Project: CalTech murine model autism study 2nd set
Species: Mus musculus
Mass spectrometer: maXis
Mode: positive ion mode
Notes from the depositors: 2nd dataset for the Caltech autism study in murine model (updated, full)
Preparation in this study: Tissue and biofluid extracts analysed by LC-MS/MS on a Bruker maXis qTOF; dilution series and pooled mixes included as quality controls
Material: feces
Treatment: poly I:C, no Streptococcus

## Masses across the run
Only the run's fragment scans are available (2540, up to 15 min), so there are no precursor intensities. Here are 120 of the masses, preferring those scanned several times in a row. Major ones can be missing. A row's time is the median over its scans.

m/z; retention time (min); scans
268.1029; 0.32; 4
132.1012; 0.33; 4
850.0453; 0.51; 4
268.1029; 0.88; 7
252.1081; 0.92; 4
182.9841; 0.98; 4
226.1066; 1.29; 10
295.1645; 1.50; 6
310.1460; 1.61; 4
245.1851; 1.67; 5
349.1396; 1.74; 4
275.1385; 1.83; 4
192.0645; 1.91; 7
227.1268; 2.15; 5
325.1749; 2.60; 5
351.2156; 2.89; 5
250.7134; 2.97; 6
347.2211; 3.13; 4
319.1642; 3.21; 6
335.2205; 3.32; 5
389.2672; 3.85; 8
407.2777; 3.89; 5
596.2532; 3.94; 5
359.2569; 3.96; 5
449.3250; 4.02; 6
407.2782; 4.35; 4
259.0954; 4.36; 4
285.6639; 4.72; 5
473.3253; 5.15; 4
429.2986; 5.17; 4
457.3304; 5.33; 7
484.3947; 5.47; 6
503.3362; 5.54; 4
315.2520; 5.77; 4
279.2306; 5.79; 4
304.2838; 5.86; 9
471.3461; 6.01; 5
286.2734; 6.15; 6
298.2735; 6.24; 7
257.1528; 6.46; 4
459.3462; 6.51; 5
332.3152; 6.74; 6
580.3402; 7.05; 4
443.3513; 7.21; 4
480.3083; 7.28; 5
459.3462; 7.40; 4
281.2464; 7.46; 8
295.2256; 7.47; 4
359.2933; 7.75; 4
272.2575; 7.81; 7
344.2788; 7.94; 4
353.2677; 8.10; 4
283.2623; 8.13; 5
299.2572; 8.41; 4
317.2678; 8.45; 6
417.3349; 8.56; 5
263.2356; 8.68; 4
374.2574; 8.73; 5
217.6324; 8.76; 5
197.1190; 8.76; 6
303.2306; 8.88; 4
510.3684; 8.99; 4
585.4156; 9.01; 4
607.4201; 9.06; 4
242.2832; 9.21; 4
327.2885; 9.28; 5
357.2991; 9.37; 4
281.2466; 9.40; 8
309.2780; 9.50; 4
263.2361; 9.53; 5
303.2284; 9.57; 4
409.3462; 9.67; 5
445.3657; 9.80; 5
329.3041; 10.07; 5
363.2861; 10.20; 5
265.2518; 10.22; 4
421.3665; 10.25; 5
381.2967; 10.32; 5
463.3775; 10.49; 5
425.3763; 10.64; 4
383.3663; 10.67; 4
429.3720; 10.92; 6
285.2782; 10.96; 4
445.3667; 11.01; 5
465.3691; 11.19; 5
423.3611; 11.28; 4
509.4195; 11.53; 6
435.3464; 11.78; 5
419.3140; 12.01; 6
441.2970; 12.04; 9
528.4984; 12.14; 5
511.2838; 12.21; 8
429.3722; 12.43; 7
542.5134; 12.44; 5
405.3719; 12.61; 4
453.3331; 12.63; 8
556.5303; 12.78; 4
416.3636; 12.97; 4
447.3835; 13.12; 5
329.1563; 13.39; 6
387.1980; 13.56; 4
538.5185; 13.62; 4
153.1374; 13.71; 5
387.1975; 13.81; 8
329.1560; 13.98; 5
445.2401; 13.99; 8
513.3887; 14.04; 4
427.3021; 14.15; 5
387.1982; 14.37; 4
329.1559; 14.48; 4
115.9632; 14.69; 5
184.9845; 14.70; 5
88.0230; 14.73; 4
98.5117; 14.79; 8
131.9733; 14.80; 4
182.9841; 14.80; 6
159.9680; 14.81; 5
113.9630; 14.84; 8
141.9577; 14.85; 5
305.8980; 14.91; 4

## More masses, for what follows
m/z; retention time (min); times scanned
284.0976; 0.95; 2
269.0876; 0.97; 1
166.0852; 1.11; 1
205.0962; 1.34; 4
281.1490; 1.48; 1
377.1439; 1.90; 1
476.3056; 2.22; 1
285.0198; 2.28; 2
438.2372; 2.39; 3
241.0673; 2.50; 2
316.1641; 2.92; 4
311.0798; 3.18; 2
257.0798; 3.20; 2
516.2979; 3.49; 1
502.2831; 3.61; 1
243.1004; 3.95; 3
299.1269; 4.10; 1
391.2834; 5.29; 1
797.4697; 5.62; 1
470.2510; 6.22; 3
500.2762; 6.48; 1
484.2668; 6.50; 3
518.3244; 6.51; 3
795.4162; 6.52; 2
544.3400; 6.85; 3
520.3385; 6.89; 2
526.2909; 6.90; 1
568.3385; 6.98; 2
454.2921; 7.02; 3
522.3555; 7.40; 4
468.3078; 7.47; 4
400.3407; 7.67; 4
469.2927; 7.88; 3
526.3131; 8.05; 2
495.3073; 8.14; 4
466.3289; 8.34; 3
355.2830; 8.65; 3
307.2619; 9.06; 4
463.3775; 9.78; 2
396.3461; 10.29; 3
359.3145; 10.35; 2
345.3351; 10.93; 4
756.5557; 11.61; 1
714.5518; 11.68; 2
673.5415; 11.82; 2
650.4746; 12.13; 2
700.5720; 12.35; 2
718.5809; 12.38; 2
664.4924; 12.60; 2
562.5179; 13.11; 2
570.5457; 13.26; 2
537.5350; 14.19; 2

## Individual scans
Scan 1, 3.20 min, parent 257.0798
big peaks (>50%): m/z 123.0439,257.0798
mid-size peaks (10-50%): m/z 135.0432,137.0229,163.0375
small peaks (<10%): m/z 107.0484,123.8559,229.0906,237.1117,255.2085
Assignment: [M+H]+ of C15H12O4; a weak lead is Dihydrodaidzein, O=C1c2ccc(O)cc2OCC1c1ccc(O)cc1 or something close to it.
Peaks:
  m/z 107.0484 C7H7O+ (loss of C8H6O3)
  m/z 123.0439 C7H7O2+ (loss of C8H6O2)
  m/z 135.0432 C8H7O2+ (loss of C7H6O2)
  m/z 137.0229 C7H5O3+ (loss of C8H8O)
  m/z 163.0375 C9H7O3+ (loss of C6H6O)
  m/z 257.0798 C15H13O4+ (precursor)
Ranked candidates for C15H12O4 [M+H]+:
  0.35 Dihydrodaidzein, O=C1c2ccc(O)cc2OCC1c1ccc(O)cc1
  0.09 6-hydroxy-3-(4-hydroxyphenyl)-2,3-dihydrochromen-4-one, O=C1c2cc(O)ccc2OCC1c1ccc(O)cc1
  0.56 none of these

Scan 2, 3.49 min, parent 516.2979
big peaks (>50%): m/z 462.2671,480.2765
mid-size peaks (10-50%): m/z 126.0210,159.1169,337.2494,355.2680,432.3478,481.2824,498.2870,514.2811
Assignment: Likely taurohyocholic acid, CC(CCC(=O)NCCS(=O)(=O)O)C1CCC2C3C(O)C(O)C4CC(O)CCC4(C)C3CCC12C or a close isomer (C26H45NO7S, [M+H]+). Class: Steroids and steroid derivatives.
Peaks:
  m/z 126.0210 C2H8NO3S+
  m/z 159.1169 C12H15+
  m/z 480.2765 C26H42NO5S+ (loss of 2 H2O)
  m/z 498.2870 C26H44NO6S+ (loss of H2O)
Ranked candidates for C26H45NO7S [M+H]+:
  0.29 taurohyocholic acid, CC(CCC(=O)NCCS(=O)(=O)O)C1CCC2C3C(O)C(O)C4CC(O)CCC4(C)C3CCC12C
  0.07 CC(CCC(=O)NCCS(=O)(=O)O)C1CCC2C3CC(O)C4CC(O)CCC4(C)C3CC(O)C12C
  0.05 CC(CCC(=O)NCCS(=O)(=O)O)C1CCC2C3(O)CCC4CC(O)CCC4(C)C3CC(O)C12C
  0.59 none of these

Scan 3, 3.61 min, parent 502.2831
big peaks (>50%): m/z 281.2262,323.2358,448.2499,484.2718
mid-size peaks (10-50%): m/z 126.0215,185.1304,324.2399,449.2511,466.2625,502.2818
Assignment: [M+H]+ of C25H43NO7S; a weak lead is CC(CC(=O)NCCS(=O)(=O)O)C1CCC2C3C(O)CC4CC(O)CCC4(C)C3CC(O)C12C or something close to it. Class: Steroids and steroid derivatives.
Peaks:
  m/z 126.0215 C2H8NO3S+
  m/z 323.2358 C23H31O+
  m/z 448.2499 C25H38NO4S+ (loss of 3 H2O)
  m/z 484.2718 C25H42NO6S+ (loss of H2O)
  m/z 502.2818 C25H44NO7S+ (precursor)

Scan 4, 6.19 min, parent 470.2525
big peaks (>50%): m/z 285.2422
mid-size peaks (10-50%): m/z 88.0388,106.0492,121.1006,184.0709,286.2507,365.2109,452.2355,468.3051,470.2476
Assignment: A weak lead: LPS 14:0, C20H40NO9P, [M+H]+. A better scan would help confirm this.
Peaks:
  m/z 88.0388 C3H6NO2+
  m/z 106.0492 C3H8NO3+
  m/z 121.1006 C9H13+
  m/z 285.2422 C17H33O3+ (loss of C3H8NO6P)
  m/z 470.2476 C20H41NO9P+ (precursor)

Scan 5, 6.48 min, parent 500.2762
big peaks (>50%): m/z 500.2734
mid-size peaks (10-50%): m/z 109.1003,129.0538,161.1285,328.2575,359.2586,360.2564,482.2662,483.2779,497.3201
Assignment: Fragments are those of a lysophosphatidylethanolamine. Mass fits LPE 20:5, C25H42NO7P, as [M+H]+.
Peaks:
  m/z 109.1003 C8H13+
  m/z 129.0538 C6H9O3+
  m/z 482.2662 C25H41NO6P+ (loss of H2O)
  m/z 500.2734 C25H43NO7P+ (precursor)

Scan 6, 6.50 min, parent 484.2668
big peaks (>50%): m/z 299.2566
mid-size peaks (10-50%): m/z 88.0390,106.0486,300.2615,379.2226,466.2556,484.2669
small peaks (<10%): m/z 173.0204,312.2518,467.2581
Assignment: A weak lead: LPS 15:0, C21H42NO9P, [M+H]+.
Peaks:
  m/z 88.0390 C3H6NO2+
  m/z 106.0486 C3H8NO3+
  m/z 173.0204 C3H10O6P+
  m/z 299.2566 C18H35O3+ (loss of C3H8NO6P)
  m/z 312.2518 C18H34NO3+ (loss of C3H9O6P)
  m/z 379.2226 C18H36O6P+ (loss of C3H7NO3)
  m/z 466.2556 C21H41NO8P+ (loss of H2O)
  m/z 484.2669 C21H43NO9P+ (precursor)

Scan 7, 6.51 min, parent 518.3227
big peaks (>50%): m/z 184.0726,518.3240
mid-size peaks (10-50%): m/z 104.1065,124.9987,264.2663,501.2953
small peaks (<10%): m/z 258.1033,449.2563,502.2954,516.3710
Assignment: Level 3: LPC 18:3 | C26H48NO7P | [M+H]+.
Peaks:
  m/z 104.1065 C5H14NO+
  m/z 124.9987 C2H6O4P+
  m/z 184.0726 C5H15NO4P+
  m/z 264.2663 C18H34N+
  m/z 501.2953 C26H46O7P+ (loss of NH3)
  m/z 518.3240 C26H49NO7P+ (precursor)

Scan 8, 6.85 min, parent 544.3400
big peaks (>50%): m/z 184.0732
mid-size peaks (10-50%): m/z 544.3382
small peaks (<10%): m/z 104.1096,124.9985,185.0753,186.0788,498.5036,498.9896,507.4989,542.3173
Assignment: A weak lead: LPC 20:4, C28H50NO7P, [M+H]+. A better scan would help confirm this.
Peaks:
  m/z 124.9985 C2H6O4P+
  m/z 184.0732 C5H15NO4P+
  m/z 544.3382 C28H51NO7P+ (precursor)

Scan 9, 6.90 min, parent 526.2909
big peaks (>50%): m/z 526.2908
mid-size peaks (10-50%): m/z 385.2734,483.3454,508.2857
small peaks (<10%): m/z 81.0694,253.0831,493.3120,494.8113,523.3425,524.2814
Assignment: Lipid: LPE 22:6 (C27H44NO7P, [M+H]+).
Peaks:
  m/z 81.0694 C6H9+
  m/z 253.0831 C9H18O6P+
  m/z 385.2734 C25H37O3+ (loss of C2H8NO4P)
  m/z 526.2908 C27H45NO7P+ (precursor)

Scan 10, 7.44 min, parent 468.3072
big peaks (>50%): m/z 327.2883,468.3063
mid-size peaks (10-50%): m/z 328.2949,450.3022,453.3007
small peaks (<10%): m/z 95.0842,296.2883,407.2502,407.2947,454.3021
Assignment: [M+H]+ of LPE 17:0, C22H46NO7P (rule-based lipid annotation).
Peaks:
  m/z 95.0842 C7H11+
  m/z 327.2883 C20H39O3+ (loss of C2H8NO4P)
  m/z 468.3063 C22H47NO7P+ (precursor)

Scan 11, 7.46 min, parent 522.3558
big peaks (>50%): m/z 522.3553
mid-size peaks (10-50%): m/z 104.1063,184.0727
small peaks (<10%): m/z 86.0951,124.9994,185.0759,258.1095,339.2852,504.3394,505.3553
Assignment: Level 3: LPC 18:1 | C26H52NO7P | [M+H]+.
Peaks:
  m/z 104.1063 C5H14NO+
  m/z 124.9994 C2H6O4P+
  m/z 184.0727 C5H15NO4P+
  m/z 522.3553 C26H53NO7P+ (precursor)

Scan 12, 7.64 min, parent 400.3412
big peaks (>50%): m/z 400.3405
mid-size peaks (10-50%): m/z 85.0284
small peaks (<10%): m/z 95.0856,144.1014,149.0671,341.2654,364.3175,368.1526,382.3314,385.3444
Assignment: Fragments are those of a acylcarnitine. Mass fits CAR 16:0, C23H45NO4, as [M+H]+.
Peaks:
  m/z 85.0284 C4H5O2+
  m/z 95.0856 C7H11+
  m/z 144.1014 C7H14NO2+
  m/z 400.3405 C23H46NO4+ (precursor)

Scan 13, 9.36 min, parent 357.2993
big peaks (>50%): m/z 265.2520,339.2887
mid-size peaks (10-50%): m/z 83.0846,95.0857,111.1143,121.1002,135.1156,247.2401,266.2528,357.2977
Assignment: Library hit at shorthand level: MG 18:1 | C21H40O4 | [M+H]+. (monoacylglycerol).
Peaks:
  m/z 83.0846 C6H11+
  m/z 95.0857 C7H11+
  m/z 121.1002 C9H13+
  m/z 135.1156 C10H15+
  m/z 247.2401 C18H31+
  m/z 265.2520 C18H33O+ (loss of C3H8O3)
  m/z 339.2887 C21H39O3+ (loss of H2O)
  m/z 357.2977 C21H41O4+ (precursor)

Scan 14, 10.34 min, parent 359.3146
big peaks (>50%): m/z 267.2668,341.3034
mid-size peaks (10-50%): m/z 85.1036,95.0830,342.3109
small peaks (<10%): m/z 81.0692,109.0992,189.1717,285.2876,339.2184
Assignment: A weak lead: MG 18:0, C21H42O4, [M+H]+.
Peaks:
  m/z 81.0692 C6H9+
  m/z 267.2668 C18H35O+ (loss of C3H8O3)
  m/z 341.3034 C21H41O3+ (loss of H2O)

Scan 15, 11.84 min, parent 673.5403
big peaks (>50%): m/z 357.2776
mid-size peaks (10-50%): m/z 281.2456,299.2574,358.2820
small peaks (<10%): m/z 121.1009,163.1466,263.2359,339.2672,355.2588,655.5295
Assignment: Likely CCCCCCCCC=CCCCCCCCC(=O)OC1CCC2(C)C(C1)CC(O)C1C2CC(O)C2(C)C(C(C)CCC(=O)O)CCC12 or a close isomer (C42H72O6, [M+H]+). Class: Steroids and steroid derivatives.
Peaks:
  m/z 121.1009 C9H13+
  m/z 163.1466 C12H19+
  m/z 263.2359 C18H31O+
  m/z 281.2456 C18H33O2+
  m/z 299.2574 C18H35O3+
  m/z 339.2672 C24H35O+
  m/z 357.2776 C24H37O2+

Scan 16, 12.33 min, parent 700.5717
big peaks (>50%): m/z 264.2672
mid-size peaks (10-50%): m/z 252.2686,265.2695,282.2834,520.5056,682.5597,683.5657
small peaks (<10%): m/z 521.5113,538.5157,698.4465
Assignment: [M+H]+ of HexCer 18:1;O2/16:0, C40H77NO8 (rule-based lipid annotation).
Peaks:
  m/z 264.2672 C18H34N+
  m/z 520.5056 C34H66NO2+ (loss of C6H12O6)
  m/z 538.5157 C34H68NO3+ (loss of C6H10O5)
  m/z 682.5597 C40H76NO7+ (loss of H2O)

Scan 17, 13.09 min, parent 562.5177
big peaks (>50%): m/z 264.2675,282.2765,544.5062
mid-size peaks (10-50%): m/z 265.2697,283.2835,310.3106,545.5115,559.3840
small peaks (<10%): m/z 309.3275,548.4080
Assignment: Lipid: Cer 18:1;O2/18:2 (C36H67NO3, [M+H]+). Double-bond positions are not determined.
Peaks:
  m/z 264.2675 C18H34N+
  m/z 544.5062 C36H66NO2+ (loss of H2O)

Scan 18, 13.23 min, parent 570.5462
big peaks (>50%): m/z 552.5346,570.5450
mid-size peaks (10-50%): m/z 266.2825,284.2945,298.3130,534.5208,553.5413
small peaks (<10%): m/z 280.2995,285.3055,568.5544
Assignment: Lipid Cer 35:0;O3 (C35H71NO4, [M+H]+); chains and positions are not fixed.
Peaks:
  m/z 266.2825 C18H36N+
  m/z 280.2995 C19H38N+
  m/z 284.2945 C18H38NO+
  m/z 534.5208 C35H68NO2+ (loss of 2 H2O)
  m/z 552.5346 C35H70NO3+ (loss of H2O)
  m/z 570.5450 C35H72NO4+ (precursor)

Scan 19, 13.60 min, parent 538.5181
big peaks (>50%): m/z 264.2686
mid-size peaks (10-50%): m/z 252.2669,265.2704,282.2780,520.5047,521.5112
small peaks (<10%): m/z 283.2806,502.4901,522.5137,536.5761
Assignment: Level 3: Cer 18:1;O2/16:0 | C34H67NO3 | [M+H]+.
Peaks:
  m/z 252.2669 C17H34N+
  m/z 282.2780 C18H36NO+
  m/z 520.5047 C34H66NO2+ (loss of H2O)

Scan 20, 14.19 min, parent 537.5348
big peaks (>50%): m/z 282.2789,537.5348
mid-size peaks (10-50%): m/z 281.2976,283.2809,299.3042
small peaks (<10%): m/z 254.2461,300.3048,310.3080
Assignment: [M+H]+ of C34H68N2O2; a weak lead is N-[2-(hexadecanoylamino)ethyl]hexadecanamide, CCCCCCCCCCCCCCCC(=O)NCCNC(=O)CCCCCCCCCCCCCCC or something close to it. Class: Fatty Acyls. A better scan would help confirm this.
Peaks:
  m/z 282.2789 C18H36NO+
  m/z 299.3042 C18H39N2O+
  m/z 537.5348 C34H69N2O2+ (precursor)

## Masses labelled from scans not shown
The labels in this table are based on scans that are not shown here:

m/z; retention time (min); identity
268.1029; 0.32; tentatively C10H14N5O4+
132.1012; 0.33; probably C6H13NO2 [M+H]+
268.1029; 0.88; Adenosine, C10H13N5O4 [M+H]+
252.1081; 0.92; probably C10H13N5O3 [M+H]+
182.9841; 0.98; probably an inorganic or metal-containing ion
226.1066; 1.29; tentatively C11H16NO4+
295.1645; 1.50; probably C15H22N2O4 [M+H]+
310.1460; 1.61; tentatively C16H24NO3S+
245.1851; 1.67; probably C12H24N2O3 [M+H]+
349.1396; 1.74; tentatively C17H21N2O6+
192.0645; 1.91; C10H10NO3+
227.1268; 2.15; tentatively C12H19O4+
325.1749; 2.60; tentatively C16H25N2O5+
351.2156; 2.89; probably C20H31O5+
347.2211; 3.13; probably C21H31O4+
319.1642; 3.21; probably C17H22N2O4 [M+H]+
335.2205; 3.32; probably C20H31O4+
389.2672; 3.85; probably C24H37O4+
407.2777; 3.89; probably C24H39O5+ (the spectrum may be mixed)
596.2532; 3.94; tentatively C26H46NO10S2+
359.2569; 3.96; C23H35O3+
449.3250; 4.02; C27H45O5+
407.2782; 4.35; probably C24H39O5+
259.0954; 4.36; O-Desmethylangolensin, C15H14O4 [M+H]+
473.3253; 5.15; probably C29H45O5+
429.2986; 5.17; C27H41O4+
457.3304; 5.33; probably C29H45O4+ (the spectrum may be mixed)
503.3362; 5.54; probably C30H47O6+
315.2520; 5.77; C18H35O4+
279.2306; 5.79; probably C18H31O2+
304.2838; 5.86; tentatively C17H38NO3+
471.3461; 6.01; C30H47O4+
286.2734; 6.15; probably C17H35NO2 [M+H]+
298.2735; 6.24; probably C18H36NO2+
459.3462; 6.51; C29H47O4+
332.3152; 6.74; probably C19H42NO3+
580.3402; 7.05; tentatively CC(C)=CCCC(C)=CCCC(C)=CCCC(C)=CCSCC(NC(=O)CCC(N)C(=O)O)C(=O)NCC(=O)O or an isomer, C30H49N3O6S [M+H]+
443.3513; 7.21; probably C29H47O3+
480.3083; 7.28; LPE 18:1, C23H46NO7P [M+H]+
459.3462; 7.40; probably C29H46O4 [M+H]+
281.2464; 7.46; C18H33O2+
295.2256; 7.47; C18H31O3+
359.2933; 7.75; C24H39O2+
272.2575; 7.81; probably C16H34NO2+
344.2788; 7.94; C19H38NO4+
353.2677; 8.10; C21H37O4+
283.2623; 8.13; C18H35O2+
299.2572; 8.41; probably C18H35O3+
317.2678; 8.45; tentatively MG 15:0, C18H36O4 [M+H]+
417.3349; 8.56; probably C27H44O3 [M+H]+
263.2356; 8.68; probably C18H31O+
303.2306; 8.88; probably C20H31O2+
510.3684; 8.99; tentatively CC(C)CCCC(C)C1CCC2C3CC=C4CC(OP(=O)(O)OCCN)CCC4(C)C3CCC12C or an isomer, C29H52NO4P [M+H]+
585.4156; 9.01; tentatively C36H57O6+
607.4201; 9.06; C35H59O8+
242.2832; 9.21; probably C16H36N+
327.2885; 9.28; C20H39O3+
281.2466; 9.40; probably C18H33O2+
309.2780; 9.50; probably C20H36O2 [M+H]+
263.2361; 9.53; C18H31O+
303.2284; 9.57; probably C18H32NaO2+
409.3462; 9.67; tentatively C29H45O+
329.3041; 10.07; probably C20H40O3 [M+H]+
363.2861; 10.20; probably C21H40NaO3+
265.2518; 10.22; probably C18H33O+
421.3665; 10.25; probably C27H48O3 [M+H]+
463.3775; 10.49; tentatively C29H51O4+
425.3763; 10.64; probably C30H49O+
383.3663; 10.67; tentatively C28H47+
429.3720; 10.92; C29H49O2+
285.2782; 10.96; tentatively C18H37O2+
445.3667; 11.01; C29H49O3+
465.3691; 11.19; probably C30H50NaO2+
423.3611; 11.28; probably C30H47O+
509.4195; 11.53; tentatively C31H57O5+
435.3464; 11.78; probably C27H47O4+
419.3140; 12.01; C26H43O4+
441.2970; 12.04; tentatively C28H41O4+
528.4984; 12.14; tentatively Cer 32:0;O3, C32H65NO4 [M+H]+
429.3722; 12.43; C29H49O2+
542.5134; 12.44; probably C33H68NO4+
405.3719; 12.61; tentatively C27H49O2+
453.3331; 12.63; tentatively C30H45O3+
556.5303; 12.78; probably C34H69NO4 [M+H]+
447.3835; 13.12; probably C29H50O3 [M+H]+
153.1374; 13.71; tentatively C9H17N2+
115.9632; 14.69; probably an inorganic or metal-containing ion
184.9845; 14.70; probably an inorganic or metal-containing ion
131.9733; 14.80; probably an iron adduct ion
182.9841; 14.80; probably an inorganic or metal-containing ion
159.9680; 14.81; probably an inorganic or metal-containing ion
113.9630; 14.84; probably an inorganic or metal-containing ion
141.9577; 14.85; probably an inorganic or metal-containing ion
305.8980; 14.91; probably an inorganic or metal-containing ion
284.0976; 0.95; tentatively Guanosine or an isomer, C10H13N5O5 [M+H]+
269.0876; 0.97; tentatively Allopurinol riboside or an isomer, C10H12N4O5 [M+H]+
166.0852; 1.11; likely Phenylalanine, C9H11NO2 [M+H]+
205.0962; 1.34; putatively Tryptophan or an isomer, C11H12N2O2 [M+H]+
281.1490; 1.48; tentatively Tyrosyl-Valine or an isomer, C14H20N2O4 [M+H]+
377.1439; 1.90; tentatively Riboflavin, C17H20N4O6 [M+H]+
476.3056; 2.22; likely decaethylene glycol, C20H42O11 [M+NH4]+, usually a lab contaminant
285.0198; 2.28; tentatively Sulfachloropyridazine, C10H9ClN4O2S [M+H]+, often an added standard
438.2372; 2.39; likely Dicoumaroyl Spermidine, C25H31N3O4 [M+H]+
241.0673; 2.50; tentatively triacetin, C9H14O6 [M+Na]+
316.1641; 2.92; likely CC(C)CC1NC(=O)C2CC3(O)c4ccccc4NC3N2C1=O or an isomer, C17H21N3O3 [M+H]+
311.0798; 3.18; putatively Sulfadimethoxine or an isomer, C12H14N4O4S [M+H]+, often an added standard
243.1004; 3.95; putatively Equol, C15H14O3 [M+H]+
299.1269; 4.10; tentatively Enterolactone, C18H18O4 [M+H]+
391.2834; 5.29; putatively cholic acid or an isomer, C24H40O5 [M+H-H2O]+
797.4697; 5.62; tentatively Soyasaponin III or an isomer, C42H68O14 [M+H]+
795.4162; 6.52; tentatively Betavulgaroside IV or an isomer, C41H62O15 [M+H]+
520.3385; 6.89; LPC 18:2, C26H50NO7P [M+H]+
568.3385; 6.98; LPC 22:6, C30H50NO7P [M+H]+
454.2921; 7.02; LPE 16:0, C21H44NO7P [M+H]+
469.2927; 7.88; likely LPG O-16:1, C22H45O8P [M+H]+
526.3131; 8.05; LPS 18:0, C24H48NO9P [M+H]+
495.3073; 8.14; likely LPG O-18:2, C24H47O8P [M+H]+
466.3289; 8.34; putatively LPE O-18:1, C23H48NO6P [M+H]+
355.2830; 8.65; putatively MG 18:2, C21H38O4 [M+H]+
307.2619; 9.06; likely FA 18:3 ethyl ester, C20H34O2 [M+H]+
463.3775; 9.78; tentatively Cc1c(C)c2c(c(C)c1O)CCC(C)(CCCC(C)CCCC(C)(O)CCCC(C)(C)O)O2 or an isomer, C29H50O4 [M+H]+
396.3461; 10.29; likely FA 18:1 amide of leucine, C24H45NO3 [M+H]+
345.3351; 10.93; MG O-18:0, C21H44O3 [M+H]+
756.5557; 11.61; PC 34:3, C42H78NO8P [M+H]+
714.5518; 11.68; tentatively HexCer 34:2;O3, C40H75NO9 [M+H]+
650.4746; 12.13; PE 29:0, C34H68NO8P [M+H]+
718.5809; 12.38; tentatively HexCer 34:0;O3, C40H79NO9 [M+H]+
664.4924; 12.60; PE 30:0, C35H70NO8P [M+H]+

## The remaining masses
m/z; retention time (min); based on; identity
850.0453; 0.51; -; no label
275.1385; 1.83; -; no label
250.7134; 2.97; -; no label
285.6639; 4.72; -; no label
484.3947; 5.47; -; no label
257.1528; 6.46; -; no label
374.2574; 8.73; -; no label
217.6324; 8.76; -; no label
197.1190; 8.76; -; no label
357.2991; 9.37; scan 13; putatively MG 18:1, C21H40O4 [M+H]+
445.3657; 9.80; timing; probably [M+H-H2O]+ of the molecule that gives 463.3775 (C29H50O4)
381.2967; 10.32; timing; probably [M+Na]+ of the molecule that gives 359.3145 (tentatively MG 18:0)
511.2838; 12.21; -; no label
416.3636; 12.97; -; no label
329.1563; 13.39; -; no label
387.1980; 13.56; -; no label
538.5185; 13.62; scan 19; Cer 18:1;O2/16:0, C34H67NO3 [M+H]+
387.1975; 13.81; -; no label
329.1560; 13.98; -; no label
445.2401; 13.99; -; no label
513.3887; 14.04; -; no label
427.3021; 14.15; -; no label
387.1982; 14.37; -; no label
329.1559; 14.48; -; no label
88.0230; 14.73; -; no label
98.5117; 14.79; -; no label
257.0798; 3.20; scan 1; tentatively Dihydrodaidzein or an isomer, C15H12O4 [M+H]+
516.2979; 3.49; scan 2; likely taurohyocholic acid or an isomer, C26H45NO7S [M+H]+
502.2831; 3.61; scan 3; tentatively CC(CC(=O)NCCS(=O)(=O)O)C1CCC2C3C(O)CC4CC(O)CCC4(C)C3CC(O)C12C or an isomer, C25H43NO7S [M+H]+
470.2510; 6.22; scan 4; tentatively LPS 14:0, C20H40NO9P [M+H]+
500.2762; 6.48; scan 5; LPE 20:5, C25H42NO7P [M+H]+
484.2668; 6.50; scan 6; tentatively LPS 15:0, C21H42NO9P [M+H]+
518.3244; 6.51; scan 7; LPC 18:3, C26H48NO7P [M+H]+
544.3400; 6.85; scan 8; tentatively LPC 20:4, C28H50NO7P [M+H]+
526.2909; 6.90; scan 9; LPE 22:6, C27H44NO7P [M+H]+
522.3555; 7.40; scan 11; LPC 18:1, C26H52NO7P [M+H]+
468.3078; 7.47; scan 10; LPE 17:0, C22H46NO7P [M+H]+
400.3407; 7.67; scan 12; CAR 16:0, C23H45NO4 [M+H]+
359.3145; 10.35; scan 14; tentatively MG 18:0, C21H42O4 [M+H]+
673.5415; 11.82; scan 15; likely CCCCCCCCC=CCCCCCCCC(=O)OC1CCC2(C)C(C1)CC(O)C1C2CC(O)C2(C)C(C(C)CCC(=O)O)CCC12 or an isomer, C42H72O6 [M+H]+
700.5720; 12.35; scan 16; HexCer 18:1;O2/16:0, C40H77NO8 [M+H]+
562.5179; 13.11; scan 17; Cer 18:1;O2/18:2, C36H67NO3 [M+H]+
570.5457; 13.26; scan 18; Cer 35:0;O3, C35H71NO4 [M+H]+
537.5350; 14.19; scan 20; tentatively N-[2-(hexadecanoylamino)ethyl]hexadecanamide or an isomer, C34H68N2O2 [M+H]+, usually a lab contaminant

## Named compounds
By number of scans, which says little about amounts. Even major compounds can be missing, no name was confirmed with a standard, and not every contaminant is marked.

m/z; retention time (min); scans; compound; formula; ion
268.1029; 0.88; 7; Adenosine; C10H13N5O4; [M+H]+
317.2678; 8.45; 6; tentatively MG 15:0; C18H36O4; [M+H]+
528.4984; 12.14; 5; tentatively Cer 32:0;O3; C32H65NO4; [M+H]+
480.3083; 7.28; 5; LPE 18:1; C23H46NO7P; [M+H]+
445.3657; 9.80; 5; tentatively Cc1c(C)c2c(c(C)c1O)CCC(C)(CCCC(C)CCCC(C)(O)CCCC(C)(C)O)O2 or an isomer; C29H50O4; probably [M+H-H2O]+
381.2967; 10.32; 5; tentatively MG 18:0; C21H42O4; probably [M+Na]+
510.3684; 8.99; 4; tentatively CC(C)CCCC(C)C1CCC2C3CC=C4CC(OP(=O)(O)OCCN)CCC4(C)C3CCC12C or an isomer; C29H52NO4P; [M+H]+
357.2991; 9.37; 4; putatively MG 18:1; C21H40O4; [M+H]+
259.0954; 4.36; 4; O-Desmethylangolensin; C15H14O4; [M+H]+
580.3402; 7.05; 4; tentatively CC(C)=CCCC(C)=CCCC(C)=CCCC(C)=CCSCC(NC(=O)CCC(N)C(=O)O)C(=O)NCC(=O)O or an isomer; C30H49N3O6S; [M+H]+
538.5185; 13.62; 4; Cer 18:1;O2/16:0; C34H67NO3; [M+H]+
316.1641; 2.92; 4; likely CC(C)CC1NC(=O)C2CC3(O)c4ccccc4NC3N2C1=O or an isomer; C17H21N3O3; [M+H]+
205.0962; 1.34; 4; putatively Tryptophan or an isomer; C11H12N2O2; [M+H]+
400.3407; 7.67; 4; CAR 16:0; C23H45NO4; [M+H]+
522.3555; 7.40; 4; LPC 18:1; C26H52NO7P; [M+H]+
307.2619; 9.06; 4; likely FA 18:3 ethyl ester; C20H34O2; [M+H]+
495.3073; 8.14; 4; likely LPG O-18:2; C24H47O8P; [M+H]+
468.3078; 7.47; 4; LPE 17:0; C22H46NO7P; [M+H]+
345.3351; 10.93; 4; MG O-18:0; C21H44O3; [M+H]+
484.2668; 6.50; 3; tentatively LPS 15:0; C21H42NO9P; [M+H]+
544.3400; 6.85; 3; tentatively LPC 20:4; C28H50NO7P; [M+H]+
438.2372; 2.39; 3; likely Dicoumaroyl Spermidine; C25H31N3O4; [M+H]+
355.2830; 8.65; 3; putatively MG 18:2; C21H38O4; [M+H]+
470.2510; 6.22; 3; tentatively LPS 14:0; C20H40NO9P; [M+H]+
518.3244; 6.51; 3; LPC 18:3; C26H48NO7P; [M+H]+
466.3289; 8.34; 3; putatively LPE O-18:1; C23H48NO6P; [M+H]+
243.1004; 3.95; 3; putatively Equol; C15H14O3; [M+H]+
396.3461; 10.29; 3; likely FA 18:1 amide of leucine; C24H45NO3; [M+H]+
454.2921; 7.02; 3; LPE 16:0; C21H44NO7P; [M+H]+
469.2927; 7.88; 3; likely LPG O-16:1; C22H45O8P; [M+H]+
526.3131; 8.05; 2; LPS 18:0; C24H48NO9P; [M+H]+
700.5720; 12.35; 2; HexCer 18:1;O2/16:0; C40H77NO8; [M+H]+
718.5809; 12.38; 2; tentatively HexCer 34:0;O3; C40H79NO9; [M+H]+
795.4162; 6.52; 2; tentatively Betavulgaroside IV or an isomer; C41H62O15; [M+H]+
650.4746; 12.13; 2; PE 29:0; C34H68NO8P; [M+H]+
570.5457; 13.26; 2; Cer 35:0;O3; C35H71NO4; [M+H]+
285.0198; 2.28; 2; tentatively Sulfachloropyridazine, often an added standard; C10H9ClN4O2S; [M+H]+
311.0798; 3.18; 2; putatively Sulfadimethoxine or an isomer, often an added standard; C12H14N4O4S; [M+H]+
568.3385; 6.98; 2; LPC 22:6; C30H50NO7P; [M+H]+
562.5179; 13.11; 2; Cer 18:1;O2/18:2; C36H67NO3; [M+H]+
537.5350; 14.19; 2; tentatively N-[2-(hexadecanoylamino)ethyl]hexadecanamide or an isomer, usually a lab contaminant; C34H68N2O2; [M+H]+
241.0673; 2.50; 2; tentatively triacetin; C9H14O6; [M+Na]+
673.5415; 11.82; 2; likely CCCCCCCCC=CCCCCCCCC(=O)OC1CCC2(C)C(C1)CC(O)C1C2CC(O)C2(C)C(C(C)CCC(=O)O)CCC12 or an isomer; C42H72O6; [M+H]+
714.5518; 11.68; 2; tentatively HexCer 34:2;O3; C40H75NO9; [M+H]+
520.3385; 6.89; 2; LPC 18:2; C26H50NO7P; [M+H]+
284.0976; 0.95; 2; tentatively Guanosine or an isomer; C10H13N5O5; [M+H]+
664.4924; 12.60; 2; PE 30:0; C35H70NO8P; [M+H]+
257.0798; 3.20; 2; tentatively Dihydrodaidzein or an isomer; C15H12O4; [M+H]+
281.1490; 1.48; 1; tentatively Tyrosyl-Valine or an isomer; C14H20N2O4; [M+H]+
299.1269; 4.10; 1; tentatively Enterolactone; C18H18O4; [M+H]+
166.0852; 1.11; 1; likely Phenylalanine; C9H11NO2; [M+H]+
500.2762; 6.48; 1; LPE 20:5; C25H42NO7P; [M+H]+
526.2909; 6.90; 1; LPE 22:6; C27H44NO7P; [M+H]+
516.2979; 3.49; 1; likely taurohyocholic acid or an isomer; C26H45NO7S; [M+H]+
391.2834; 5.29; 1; putatively cholic acid or an isomer; C24H40O5; [M+H-H2O]+
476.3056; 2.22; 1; likely decaethylene glycol, usually a lab contaminant; C20H42O11; [M+NH4]+
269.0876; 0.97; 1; tentatively Allopurinol riboside or an isomer; C10H12N4O5; [M+H]+
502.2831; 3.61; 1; tentatively CC(CC(=O)NCCS(=O)(=O)O)C1CCC2C3C(O)CC4CC(O)CCC4(C)C3CC(O)C12C or an isomer; C25H43NO7S; [M+H]+
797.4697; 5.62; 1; tentatively Soyasaponin III or an isomer; C42H68O14; [M+H]+
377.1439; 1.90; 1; tentatively Riboflavin; C17H20N4O6; [M+H]+
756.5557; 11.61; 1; PC 34:3; C42H78NO8P; [M+H]+